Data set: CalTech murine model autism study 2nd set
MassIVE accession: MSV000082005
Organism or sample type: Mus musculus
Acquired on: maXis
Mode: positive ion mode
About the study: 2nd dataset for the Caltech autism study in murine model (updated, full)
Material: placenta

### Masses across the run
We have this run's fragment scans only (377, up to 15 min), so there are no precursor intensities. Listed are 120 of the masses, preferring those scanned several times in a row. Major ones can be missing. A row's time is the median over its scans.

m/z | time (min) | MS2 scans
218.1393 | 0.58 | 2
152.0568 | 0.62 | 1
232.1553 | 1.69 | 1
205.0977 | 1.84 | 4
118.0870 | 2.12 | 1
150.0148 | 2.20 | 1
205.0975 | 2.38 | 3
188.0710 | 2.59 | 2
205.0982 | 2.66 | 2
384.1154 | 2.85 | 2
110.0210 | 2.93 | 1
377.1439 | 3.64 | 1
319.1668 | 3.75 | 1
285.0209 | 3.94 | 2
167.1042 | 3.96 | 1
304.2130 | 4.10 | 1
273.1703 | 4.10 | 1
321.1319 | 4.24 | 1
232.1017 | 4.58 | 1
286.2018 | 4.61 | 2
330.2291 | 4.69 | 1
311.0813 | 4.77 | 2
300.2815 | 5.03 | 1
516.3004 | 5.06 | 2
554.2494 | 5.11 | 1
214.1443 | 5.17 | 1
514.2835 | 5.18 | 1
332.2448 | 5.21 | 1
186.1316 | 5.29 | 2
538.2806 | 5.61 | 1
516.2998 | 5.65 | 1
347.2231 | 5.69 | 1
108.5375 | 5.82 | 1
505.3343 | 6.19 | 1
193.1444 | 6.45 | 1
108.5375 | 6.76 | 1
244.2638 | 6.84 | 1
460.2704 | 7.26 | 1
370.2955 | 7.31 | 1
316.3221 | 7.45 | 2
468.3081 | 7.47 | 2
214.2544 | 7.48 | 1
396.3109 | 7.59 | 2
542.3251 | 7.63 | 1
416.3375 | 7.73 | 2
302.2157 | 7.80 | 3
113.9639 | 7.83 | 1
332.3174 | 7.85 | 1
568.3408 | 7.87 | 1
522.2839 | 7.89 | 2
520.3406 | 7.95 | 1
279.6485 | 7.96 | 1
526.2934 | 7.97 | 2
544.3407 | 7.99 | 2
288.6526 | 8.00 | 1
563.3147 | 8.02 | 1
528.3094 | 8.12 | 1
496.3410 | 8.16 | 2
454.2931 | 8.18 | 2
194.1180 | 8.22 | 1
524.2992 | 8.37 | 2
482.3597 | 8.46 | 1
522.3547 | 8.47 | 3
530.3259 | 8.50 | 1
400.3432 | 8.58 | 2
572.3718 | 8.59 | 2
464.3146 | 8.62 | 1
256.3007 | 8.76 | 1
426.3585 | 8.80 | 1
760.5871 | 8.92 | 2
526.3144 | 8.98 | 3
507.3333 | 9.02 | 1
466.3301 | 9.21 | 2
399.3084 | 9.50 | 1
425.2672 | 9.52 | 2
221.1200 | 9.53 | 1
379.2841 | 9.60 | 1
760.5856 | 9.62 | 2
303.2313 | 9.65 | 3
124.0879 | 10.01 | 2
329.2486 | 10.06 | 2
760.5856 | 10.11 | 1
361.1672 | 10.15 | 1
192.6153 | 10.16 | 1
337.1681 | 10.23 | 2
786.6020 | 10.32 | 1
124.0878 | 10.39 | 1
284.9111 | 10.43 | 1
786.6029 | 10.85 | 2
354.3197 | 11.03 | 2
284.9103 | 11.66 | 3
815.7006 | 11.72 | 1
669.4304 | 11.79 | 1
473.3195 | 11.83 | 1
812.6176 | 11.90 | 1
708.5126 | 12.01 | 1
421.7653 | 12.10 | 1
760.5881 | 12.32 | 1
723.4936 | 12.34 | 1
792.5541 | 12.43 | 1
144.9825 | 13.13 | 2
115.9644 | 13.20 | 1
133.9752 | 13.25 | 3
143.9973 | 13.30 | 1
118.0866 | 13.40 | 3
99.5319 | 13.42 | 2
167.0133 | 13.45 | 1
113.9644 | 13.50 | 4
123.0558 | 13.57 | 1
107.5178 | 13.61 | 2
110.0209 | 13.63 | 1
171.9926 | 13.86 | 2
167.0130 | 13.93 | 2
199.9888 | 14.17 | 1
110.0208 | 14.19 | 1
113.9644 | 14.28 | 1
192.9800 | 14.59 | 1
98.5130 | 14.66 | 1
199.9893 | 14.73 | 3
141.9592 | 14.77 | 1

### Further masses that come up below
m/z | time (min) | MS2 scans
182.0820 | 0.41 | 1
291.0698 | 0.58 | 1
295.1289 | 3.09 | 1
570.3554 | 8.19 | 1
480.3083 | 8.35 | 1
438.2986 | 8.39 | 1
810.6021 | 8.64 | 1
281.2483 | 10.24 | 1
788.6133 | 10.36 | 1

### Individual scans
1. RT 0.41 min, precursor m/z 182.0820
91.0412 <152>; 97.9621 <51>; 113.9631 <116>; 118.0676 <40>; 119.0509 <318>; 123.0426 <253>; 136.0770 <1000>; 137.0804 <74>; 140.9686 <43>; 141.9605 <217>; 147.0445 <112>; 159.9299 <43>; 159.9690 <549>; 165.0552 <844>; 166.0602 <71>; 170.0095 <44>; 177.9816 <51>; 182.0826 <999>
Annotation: Likely Tyrosine, NC(Cc1ccc(O)cc1)C(=O)O (C9H11NO3, [M+H]+). Likely class: Carboxylic acids and derivatives. This scan alone may not settle the call.
Chance of each structure for C9H11NO3 [M+H]+:
- Tyrosine, NC(Cc1ccc(O)cc1)C(=O)O: 77%
- not listed: 23%
Fragment ions:
- 91.0412 = C6H5N+•
- 136.0770 = C8H10NO+ tyrosine immonium
- 147.0445 = C9H7O2+ (H2O + NH3 lost)
- 165.0552 = C9H9O3+ (NH3 lost)
- 182.0826 = C9H12NO3+ (precursor)

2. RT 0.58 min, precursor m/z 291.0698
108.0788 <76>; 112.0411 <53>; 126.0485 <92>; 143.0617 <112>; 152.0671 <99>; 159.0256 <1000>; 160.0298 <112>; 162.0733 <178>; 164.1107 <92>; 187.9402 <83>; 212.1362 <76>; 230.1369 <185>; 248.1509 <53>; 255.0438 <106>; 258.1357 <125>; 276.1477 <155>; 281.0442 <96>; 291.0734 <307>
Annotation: [M+Na]+ of C10H12N4O5; a weak lead is Inosine, O=c1nc[nH]c2c1ncn2C1OC(CO)C(O)C1O or something close to it. Another ion of the same compound would help confirm this.
Fragment ions:
- 143.0617 = C9H7N2+
- 291.0734 = C10H12N4NaO5+ (precursor)

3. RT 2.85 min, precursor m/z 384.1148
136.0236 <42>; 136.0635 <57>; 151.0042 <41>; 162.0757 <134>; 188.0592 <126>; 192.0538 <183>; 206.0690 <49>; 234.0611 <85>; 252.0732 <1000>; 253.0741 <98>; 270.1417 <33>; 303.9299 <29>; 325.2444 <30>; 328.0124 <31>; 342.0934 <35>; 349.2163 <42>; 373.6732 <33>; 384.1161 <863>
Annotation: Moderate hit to S-N6-succinyladenosine, c12ncnc(NC(CC(=O)O)C(=O)O)c1ncn2C1OC(CO)C(O)C1O; C14H17N5O8 as [M+H]+. The formula is firmer than the structure.
Fragment ions:
- 162.0757 = C6H12NO4+
- 188.0592 = C10H8N2O2+•
- 192.0538 = C9H8N2O3+•
- 252.0732 = C9H10N5O4+

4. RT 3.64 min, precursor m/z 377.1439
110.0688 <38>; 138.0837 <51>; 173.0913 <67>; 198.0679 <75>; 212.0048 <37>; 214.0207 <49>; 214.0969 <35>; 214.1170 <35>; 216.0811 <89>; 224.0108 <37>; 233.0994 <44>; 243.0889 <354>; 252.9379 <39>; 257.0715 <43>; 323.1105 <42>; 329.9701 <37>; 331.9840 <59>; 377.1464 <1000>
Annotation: [M+H]+ of C17H20N4O6; best candidate, uncertain: Riboflavin, Cc1cc2nc3c(=O)[nH]c(=O)nc-3n(CC(O)C(O)C(O)CO)c2cc1C. Likely class: Pteridines and derivatives.
Chance of each structure for C17H20N4O6 [M+H]+:
- Riboflavin, Cc1cc2nc3c(=O)[nH]c(=O)nc-3n(CC(O)C(O)C(O)CO)c2cc1C: 58%
- Cc1ccc2c(nc3c(=O)[nH]c(=O)nc-3n2CC(O)C(O)C(O)CO)c1C: 5%
- not listed: 37%
Fragment ions:
- 173.0913 = C7H13N2O3+
- 214.0969 = C12H12N3O+
- 216.0811 = C16H10N+
- 243.0889 = C12H11N4O2+
- 323.1105 = C14H17N3O6+•
- 377.1464 = C17H21N4O6+ (precursor)

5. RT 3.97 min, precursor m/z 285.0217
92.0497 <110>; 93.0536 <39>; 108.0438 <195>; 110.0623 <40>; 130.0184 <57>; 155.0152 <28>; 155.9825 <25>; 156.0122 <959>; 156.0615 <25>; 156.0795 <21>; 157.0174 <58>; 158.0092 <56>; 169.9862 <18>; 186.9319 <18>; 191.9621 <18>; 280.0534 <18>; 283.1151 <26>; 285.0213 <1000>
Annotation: Sulfachloropyridazine, Nc1ccc(S(=O)(=O)Nc2ccc(Cl)nn2)cc1 or a close isomer (C10H9ClN4O2S, [M+H]+). Likely class: Benzene and substituted derivatives.
Chance of each structure for C10H9ClN4O2S [M+H]+:
- Sulfachloropyridazine, Nc1ccc(S(=O)(=O)Nc2ccc(Cl)nn2)cc1: 44%
- Sulfaclozine, Nc1ccc(S(=O)(=O)Nc2cncc(Cl)n2)cc1: 4%
- not listed: 52%
Fragment ions:
- 92.0497 = C6H6N+
- 108.0438 = C6H6NO+
- 156.0122 = C6H6NO2S+
- 285.0213 = C10H10ClN4O2S+ (precursor)

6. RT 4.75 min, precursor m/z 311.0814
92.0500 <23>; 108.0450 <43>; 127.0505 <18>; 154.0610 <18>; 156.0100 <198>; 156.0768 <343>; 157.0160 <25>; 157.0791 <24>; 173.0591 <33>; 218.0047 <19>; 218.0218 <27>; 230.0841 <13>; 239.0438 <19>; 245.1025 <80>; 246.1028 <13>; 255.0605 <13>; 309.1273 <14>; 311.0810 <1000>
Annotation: C12H14N4O4S, [M+H]+: Sulfadimethoxine or an isomer (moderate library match). COc1cc(NS(=O)(=O)c2ccc(N)cc2)nc(OC)n1 Alternative with the same formula: Sulfadoxine (COc1ncnc(NS(=O)(=O)c2ccc(N)cc2)c1OC).
Fragment ions:
- 92.0500 = C6H6N+
- 108.0450 = C6H6NO+
- 127.0505 = C5H7N2O2+
- 154.0610 = C6H8N3O2+
- 156.0100 = C4H4N4OS+•
- 156.0768 = C6H10N3O2+
- 218.0218 = C6H8N3O4S+ (C6H7N lost)
- 245.1025 = C12H13N4O2+ (H2O2S lost)
- 311.0810 = C12H15N4O4S+ (precursor)

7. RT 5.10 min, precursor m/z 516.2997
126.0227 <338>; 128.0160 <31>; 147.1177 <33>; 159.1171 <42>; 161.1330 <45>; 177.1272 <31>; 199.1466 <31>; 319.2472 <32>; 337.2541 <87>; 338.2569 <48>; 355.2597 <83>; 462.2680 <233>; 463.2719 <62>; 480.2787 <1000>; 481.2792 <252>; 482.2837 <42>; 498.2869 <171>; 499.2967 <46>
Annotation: Formula C26H45NO7S, ion [M+H]+. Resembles taurohyocholic acid (CC(CCC(=O)NCCS(=O)(=O)O)C1CCC2C3C(O)C(O)C4CC(O)CCC4(C)C3CCC12C) but not peak for peak; possibly an isomer.
Fragment ions:
- 126.0227 = C2H8NO3S+
- 338.2569 = C16H36NO6+
- 462.2680 = C26H40NO4S+ (3 H2O lost)
- 480.2787 = C26H42NO5S+ (2 H2O lost)
- 498.2869 = C26H44NO6S+ (H2O lost)

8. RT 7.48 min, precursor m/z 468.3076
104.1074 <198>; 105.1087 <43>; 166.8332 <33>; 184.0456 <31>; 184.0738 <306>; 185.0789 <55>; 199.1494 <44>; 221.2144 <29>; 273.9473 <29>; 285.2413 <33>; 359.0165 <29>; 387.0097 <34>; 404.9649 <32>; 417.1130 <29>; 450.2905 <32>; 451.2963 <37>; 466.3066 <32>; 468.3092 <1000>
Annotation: Lipid: LPC 14:0 (C22H46NO7P, [M+H]+). The spectrum gives chain length, not branching or attachment site.
Fragment ions:
- 104.1074 = C5H14NO+
- 184.0738 = C5H15NO4P+
- 199.1494 = C15H19+
- 285.2413 = C17H33O3+

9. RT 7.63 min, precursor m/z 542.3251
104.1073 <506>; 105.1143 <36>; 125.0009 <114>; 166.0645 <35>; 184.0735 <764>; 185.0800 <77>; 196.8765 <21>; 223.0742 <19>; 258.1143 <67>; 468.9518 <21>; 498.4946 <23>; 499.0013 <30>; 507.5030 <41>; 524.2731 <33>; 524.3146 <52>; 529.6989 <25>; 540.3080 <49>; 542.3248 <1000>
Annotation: Level 3: LPC 20:5 | C28H48NO7P | [M+H]+. The chain is known only by its carbons and double bonds.
Fragment ions:
- 104.1073 = C5H14NO+
- 125.0009 = C2H6O4P+
- 166.0645 = C12H8N+
- 184.0735 = C5H15NO4P+
- 185.0800 = C9H13O4+
- 258.1143 = C15H16NO3+
- 524.3146 = C28H47NO6P+ (H2O lost)
- 542.3248 = C28H49NO7P+ (precursor)

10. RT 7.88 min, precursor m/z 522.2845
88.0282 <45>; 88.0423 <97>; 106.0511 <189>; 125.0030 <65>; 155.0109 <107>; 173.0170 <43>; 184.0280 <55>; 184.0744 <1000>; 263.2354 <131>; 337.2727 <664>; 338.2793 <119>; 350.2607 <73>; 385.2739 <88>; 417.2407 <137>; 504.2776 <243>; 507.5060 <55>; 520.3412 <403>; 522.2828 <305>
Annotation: Likely the lipid LPS 18:2 (C24H44NO9P, [M+H]+).
Fragment ions:
- 106.0511 = C3H8NO3+
- 155.0109 = C3H8O5P+
- 184.0744 = C5H15NO4P+
- 263.2354 = C18H31O+
- 337.2727 = C21H37O3+
- 385.2739 = C18H42O6P+
- 417.2407 = C21H38O6P+
- 522.2828 = C24H45NO9P+ (precursor)

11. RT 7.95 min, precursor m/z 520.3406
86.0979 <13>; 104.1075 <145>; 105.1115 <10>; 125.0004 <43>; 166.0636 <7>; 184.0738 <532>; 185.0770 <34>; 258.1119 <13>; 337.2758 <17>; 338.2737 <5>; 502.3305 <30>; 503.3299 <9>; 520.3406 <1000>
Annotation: lysophosphatidylcholine; LPC 18:2; C26H50NO7P; [M+H]+. Double-bond position and branching are not determined.
Fragment ions:
- 104.1075 = C5H14NO+
- 125.0004 = C2H6O4P+
- 184.0738 = C5H15NO4P+
- 502.3305 = C26H49NO6P+ (H2O lost)
- 520.3406 = C26H51NO7P+ (precursor)

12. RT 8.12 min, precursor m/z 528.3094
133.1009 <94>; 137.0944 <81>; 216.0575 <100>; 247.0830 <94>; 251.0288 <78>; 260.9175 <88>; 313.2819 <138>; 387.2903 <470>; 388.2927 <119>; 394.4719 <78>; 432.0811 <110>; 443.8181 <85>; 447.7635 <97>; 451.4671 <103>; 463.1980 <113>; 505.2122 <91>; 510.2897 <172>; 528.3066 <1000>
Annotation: Lipid: LPE 22:5 (C27H46NO7P, [M+H]+).
Fragment ions:
- 133.1009 = C10H13+
- 387.2903 = C25H39O3+
- 528.3066 = C27H47NO7P+ (precursor)

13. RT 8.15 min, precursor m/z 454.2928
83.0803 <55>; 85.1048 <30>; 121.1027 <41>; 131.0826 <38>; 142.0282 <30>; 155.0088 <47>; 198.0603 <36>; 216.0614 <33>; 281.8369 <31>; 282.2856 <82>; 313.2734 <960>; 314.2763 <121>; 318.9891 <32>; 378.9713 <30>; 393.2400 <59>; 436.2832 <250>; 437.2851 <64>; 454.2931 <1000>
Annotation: LPE 16:0, C21H44NO7P, [M+H]+; lysophosphatidylethanolamine by its class-specific fragments.
Fragment ions:
- 313.2734 = C19H37O3+
- 393.2400 = C19H38O6P+ (C2H7NO lost)
- 436.2832 = C21H43NO6P+ (H2O lost)
- 454.2931 = C21H45NO7P+ (precursor)

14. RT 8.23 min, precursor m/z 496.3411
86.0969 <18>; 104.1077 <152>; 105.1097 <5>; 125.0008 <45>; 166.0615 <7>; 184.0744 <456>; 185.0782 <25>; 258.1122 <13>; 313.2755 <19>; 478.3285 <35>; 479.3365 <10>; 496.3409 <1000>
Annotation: LPC 16:0, C24H50NO7P, [M+H]+; lysophosphatidylcholine by its class-specific fragments.
Fragment ions:
- 104.1077 = C5H14NO+
- 125.0008 = C2H6O4P+
- 184.0744 = C5H15NO4P+
- 313.2755 = C19H37O3+
- 478.3285 = C24H49NO6P+ (H2O lost)
- 496.3409 = C24H51NO7P+ (precursor)

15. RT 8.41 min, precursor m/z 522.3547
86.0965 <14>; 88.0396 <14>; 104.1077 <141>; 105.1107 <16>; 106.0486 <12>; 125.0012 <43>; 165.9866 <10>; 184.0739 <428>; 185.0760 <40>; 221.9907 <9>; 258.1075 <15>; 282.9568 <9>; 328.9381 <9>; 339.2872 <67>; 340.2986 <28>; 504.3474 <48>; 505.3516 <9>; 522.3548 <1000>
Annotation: LPC 18:1, C26H52NO7P, [M+H]+; lysophosphatidylcholine by its class-specific fragments. Double-bond position and branching are not determined.
Fragment ions:
- 104.1077 = C5H14NO+
- 125.0012 = C2H6O4P+
- 184.0739 = C5H15NO4P+
- 340.2986 = C24H38N+
- 504.3474 = C26H51NO6P+ (H2O lost)
- 522.3548 = C26H53NO7P+ (precursor)

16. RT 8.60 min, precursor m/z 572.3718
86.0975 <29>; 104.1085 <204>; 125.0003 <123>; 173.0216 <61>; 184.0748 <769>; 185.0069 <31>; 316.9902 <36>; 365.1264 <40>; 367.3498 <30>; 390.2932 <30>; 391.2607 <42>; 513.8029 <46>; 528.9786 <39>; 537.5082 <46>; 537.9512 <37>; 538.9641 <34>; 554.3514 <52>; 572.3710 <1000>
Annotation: Lipid: LPC 22:4 (C30H54NO7P, [M+H]+).
Fragment ions:
- 125.0003 = C2H6O4P+
- 173.0216 = C3H10O6P+
- 391.2607 = C20H40O5P+
- 572.3710 = C30H55NO7P+ (precursor)

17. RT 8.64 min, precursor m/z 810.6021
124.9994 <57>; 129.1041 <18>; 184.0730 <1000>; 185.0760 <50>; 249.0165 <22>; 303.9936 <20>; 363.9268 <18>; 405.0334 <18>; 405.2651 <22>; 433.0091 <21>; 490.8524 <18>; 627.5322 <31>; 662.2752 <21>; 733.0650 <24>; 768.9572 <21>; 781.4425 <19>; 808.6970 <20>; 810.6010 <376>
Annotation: [M+H]+ of PC 38:4, C46H84NO8P (rule-based lipid annotation).
Fragment ions:
- 124.9994 = C2H6O4P+
- 184.0730 = C5H15NO4P+
- 810.6010 = C46H85NO8P+ (precursor)

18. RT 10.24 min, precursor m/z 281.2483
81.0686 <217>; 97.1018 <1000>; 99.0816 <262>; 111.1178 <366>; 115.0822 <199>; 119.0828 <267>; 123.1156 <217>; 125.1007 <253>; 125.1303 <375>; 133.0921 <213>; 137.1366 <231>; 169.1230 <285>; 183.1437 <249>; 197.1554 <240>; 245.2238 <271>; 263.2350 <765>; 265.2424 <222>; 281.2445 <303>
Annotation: Tentatively the lipid FA 18:2 (C18H32O2, [M+H]+).

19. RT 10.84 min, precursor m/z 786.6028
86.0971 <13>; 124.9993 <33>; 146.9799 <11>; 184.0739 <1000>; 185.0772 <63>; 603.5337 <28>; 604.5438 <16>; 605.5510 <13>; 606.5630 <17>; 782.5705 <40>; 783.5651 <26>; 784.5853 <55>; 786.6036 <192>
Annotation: Level 3: PC 36:2 | C44H84NO8P | [M+H]+. Sum composition; the individual chains are not resolved.
Fragment ions:
- 184.0739 = C5H15NO4P+
- 786.6036 = C44H85NO8P+ (precursor)

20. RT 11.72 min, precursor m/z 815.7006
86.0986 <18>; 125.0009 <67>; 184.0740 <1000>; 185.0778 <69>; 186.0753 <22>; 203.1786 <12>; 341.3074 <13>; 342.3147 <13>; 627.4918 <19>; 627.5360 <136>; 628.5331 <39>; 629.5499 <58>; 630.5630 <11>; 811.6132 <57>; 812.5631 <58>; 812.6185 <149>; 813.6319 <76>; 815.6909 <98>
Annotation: sphingomyelin; SM 42:1;O2; C47H95N2O6P; [M+H]+.
Fragment ions:
- 125.0009 = C2H6O4P+
- 184.0740 = C5H15NO4P+

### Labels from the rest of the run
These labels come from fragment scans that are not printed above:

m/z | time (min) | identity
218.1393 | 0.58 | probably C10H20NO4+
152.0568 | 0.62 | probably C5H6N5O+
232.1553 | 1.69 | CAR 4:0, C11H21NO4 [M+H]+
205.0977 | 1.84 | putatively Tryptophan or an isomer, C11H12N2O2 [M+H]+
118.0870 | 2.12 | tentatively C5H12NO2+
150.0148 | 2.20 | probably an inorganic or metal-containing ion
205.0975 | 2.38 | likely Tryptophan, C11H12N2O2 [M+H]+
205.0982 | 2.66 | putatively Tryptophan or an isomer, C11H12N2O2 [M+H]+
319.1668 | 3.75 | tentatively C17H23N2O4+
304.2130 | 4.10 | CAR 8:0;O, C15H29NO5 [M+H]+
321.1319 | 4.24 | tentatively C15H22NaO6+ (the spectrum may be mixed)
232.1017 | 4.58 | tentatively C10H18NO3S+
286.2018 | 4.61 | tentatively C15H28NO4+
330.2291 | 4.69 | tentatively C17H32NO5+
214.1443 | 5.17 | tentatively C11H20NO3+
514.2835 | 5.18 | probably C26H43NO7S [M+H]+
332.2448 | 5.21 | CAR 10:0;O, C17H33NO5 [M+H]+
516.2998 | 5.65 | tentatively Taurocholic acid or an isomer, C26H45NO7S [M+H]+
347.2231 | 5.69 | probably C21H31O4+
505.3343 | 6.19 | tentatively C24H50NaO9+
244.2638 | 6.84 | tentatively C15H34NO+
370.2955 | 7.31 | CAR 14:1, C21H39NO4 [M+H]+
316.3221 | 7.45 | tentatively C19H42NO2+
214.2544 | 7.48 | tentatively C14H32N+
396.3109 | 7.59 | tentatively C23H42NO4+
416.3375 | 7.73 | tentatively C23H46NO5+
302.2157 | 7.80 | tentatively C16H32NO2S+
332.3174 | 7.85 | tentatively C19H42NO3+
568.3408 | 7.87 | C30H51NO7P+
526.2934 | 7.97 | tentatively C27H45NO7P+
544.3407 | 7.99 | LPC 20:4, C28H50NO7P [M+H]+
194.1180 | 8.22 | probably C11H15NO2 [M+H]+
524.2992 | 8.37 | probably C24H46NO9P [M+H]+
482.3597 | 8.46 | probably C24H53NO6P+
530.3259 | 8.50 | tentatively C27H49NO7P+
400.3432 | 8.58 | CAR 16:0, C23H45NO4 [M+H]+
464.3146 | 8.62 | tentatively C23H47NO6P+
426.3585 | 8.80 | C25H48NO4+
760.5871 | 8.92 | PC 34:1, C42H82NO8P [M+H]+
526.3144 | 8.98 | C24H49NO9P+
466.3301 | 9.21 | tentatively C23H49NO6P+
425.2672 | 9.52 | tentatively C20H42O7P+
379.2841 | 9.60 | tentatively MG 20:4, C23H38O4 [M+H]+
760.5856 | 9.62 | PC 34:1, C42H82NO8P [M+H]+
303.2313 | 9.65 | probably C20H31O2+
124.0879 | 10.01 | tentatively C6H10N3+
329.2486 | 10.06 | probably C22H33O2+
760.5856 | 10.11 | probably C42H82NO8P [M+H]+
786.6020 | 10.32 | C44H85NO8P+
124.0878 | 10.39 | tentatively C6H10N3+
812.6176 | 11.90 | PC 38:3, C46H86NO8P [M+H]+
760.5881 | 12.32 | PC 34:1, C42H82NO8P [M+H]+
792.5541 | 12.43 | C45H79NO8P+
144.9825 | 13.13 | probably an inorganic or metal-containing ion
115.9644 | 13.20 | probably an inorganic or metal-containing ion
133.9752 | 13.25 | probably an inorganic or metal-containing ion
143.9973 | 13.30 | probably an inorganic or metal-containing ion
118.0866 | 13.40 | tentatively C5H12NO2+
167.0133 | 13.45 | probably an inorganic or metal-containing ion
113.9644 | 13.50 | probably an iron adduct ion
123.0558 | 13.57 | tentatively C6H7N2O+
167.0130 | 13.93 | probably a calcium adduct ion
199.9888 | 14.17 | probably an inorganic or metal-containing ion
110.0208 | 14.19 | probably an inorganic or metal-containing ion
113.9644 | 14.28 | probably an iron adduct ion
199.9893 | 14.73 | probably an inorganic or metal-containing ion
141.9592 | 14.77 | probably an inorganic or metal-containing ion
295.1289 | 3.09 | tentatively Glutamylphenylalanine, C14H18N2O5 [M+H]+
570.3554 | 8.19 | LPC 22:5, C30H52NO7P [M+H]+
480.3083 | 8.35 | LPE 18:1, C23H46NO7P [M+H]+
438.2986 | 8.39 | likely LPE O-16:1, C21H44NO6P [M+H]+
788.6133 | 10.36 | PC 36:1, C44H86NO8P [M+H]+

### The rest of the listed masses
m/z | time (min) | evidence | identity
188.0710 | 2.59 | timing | probably [M+H-NH3]+ of the molecule that gives 205.0982 (putatively Tryptophan or an isomer)
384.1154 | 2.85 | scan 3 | tentatively S-N6-succinyladenosine or an isomer, C14H17N5O8 [M+H]+
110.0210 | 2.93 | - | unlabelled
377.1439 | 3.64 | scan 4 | tentatively Riboflavin, C17H20N4O6 [M+H]+
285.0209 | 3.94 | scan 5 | Sulfachloropyridazine or an isomer, C10H9ClN4O2S [M+H]+, often an added standard
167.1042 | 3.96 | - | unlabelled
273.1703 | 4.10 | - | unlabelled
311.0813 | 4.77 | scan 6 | tentatively Sulfadimethoxine or an isomer, C12H14N4O4S [M+H]+, often an added standard
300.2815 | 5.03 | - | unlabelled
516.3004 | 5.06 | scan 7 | tentatively taurohyocholic acid or an isomer, C26H45NO7S [M+H]+
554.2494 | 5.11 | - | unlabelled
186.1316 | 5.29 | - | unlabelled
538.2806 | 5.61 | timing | probably [M+Na]+ of the molecule that gives 516.2998 (tentatively Taurocholic acid or an isomer)
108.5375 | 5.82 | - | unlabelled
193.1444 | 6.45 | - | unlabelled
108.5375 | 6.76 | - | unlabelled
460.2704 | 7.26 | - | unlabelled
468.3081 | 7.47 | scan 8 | LPC 14:0, C22H46NO7P [M+H]+
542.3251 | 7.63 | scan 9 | LPC 20:5, C28H48NO7P [M+H]+
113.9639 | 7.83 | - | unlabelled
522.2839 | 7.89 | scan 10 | likely LPS 18:2, C24H44NO9P [M+H]+
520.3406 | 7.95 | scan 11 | LPC 18:2, C26H50NO7P [M+H]+
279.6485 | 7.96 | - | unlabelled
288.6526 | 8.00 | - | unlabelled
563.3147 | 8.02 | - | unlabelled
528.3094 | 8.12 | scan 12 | LPE 22:5, C27H46NO7P [M+H]+
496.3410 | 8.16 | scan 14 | LPC 16:0, C24H50NO7P [M+H]+
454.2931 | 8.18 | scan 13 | LPE 16:0, C21H44NO7P [M+H]+
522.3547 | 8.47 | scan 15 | LPC 18:1, C26H52NO7P [M+H]+
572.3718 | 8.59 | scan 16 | LPC 22:4, C30H54NO7P [M+H]+
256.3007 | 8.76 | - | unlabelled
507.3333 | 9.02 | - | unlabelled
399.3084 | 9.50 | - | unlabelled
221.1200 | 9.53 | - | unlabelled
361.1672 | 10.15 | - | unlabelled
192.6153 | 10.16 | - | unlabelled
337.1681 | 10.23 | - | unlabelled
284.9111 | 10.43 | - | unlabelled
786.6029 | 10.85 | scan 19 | PC 36:2, C44H84NO8P [M+H]+
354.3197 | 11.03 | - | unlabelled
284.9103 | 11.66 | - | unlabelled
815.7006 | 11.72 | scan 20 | SM 42:1;O2, C47H95N2O6P [M+H]+
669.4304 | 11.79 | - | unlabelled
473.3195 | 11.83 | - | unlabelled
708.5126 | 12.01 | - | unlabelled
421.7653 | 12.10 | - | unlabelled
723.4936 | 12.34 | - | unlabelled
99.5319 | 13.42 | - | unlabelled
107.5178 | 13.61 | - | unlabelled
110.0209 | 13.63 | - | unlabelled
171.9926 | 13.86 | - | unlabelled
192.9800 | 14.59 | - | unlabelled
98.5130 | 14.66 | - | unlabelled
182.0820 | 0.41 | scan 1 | likely Tyrosine, C9H11NO3 [M+H]+
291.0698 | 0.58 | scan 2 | tentatively Inosine or an isomer, C10H12N4O5 [M+Na]+
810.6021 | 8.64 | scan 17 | PC 38:4, C46H84NO8P [M+H]+
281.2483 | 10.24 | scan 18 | tentatively FA 18:2, C18H32O2 [M+H]+

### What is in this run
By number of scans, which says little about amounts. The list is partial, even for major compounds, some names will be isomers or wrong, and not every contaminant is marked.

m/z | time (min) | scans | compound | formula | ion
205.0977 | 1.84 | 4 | putatively Tryptophan or an isomer | C11H12N2O2 | [M+H]+
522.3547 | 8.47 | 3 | LPC 18:1 | C26H52NO7P | [M+H]+
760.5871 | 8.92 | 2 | PC 34:1 | C42H82NO8P | [M+H]+
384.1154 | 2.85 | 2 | tentatively S-N6-succinyladenosine or an isomer | C14H17N5O8 | [M+H]+
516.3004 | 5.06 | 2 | tentatively taurohyocholic acid or an isomer | C26H45NO7S | [M+H]+
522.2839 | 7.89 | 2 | likely LPS 18:2 | C24H44NO9P | [M+H]+
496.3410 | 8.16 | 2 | LPC 16:0 | C24H50NO7P | [M+H]+
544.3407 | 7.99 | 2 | LPC 20:4 | C28H50NO7P | [M+H]+
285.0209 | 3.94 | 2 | Sulfachloropyridazine or an isomer, often an added standard | C10H9ClN4O2S | [M+H]+
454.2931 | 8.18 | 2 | LPE 16:0 | C21H44NO7P | [M+H]+
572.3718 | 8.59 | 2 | LPC 22:4 | C30H54NO7P | [M+H]+
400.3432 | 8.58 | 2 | CAR 16:0 | C23H45NO4 | [M+H]+
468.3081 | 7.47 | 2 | LPC 14:0 | C22H46NO7P | [M+H]+
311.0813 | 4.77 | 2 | tentatively Sulfadimethoxine or an isomer, often an added standard | C12H14N4O4S | [M+H]+
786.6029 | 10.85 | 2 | PC 36:2 | C44H84NO8P | [M+H]+
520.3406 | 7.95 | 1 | LPC 18:2 | C26H50NO7P | [M+H]+
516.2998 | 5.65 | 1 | tentatively Taurocholic acid or an isomer | C26H45NO7S | [M+H]+
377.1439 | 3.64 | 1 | tentatively Riboflavin | C17H20N4O6 | [M+H]+
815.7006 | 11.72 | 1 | SM 42:1;O2 | C47H95N2O6P | [M+H]+
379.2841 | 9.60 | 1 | tentatively MG 20:4 | C23H38O4 | [M+H]+
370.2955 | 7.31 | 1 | CAR 14:1 | C21H39NO4 | [M+H]+
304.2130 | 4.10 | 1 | CAR 8:0;O | C15H29NO5 | [M+H]+
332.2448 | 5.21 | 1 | CAR 10:0;O | C17H33NO5 | [M+H]+
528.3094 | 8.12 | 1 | LPE 22:5 | C27H46NO7P | [M+H]+
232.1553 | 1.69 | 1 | CAR 4:0 | C11H21NO4 | [M+H]+
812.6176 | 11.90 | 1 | PC 38:3 | C46H86NO8P | [M+H]+
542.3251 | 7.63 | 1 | LPC 20:5 | C28H48NO7P | [M+H]+
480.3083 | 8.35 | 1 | LPE 18:1 | C23H46NO7P | [M+H]+
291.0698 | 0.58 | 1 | tentatively Inosine or an isomer | C10H12N4O5 | [M+Na]+
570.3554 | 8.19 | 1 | LPC 22:5 | C30H52NO7P | [M+H]+
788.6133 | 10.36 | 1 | PC 36:1 | C44H86NO8P | [M+H]+
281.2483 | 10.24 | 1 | tentatively FA 18:2 | C18H32O2 | [M+H]+
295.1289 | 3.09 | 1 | tentatively Glutamylphenylalanine | C14H18N2O5 | [M+H]+
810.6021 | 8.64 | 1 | PC 38:4 | C46H84NO8P | [M+H]+
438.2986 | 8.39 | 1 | likely LPE O-16:1 | C21H44NO6P | [M+H]+
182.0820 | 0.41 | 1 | likely Tyrosine | C9H11NO3 | [M+H]+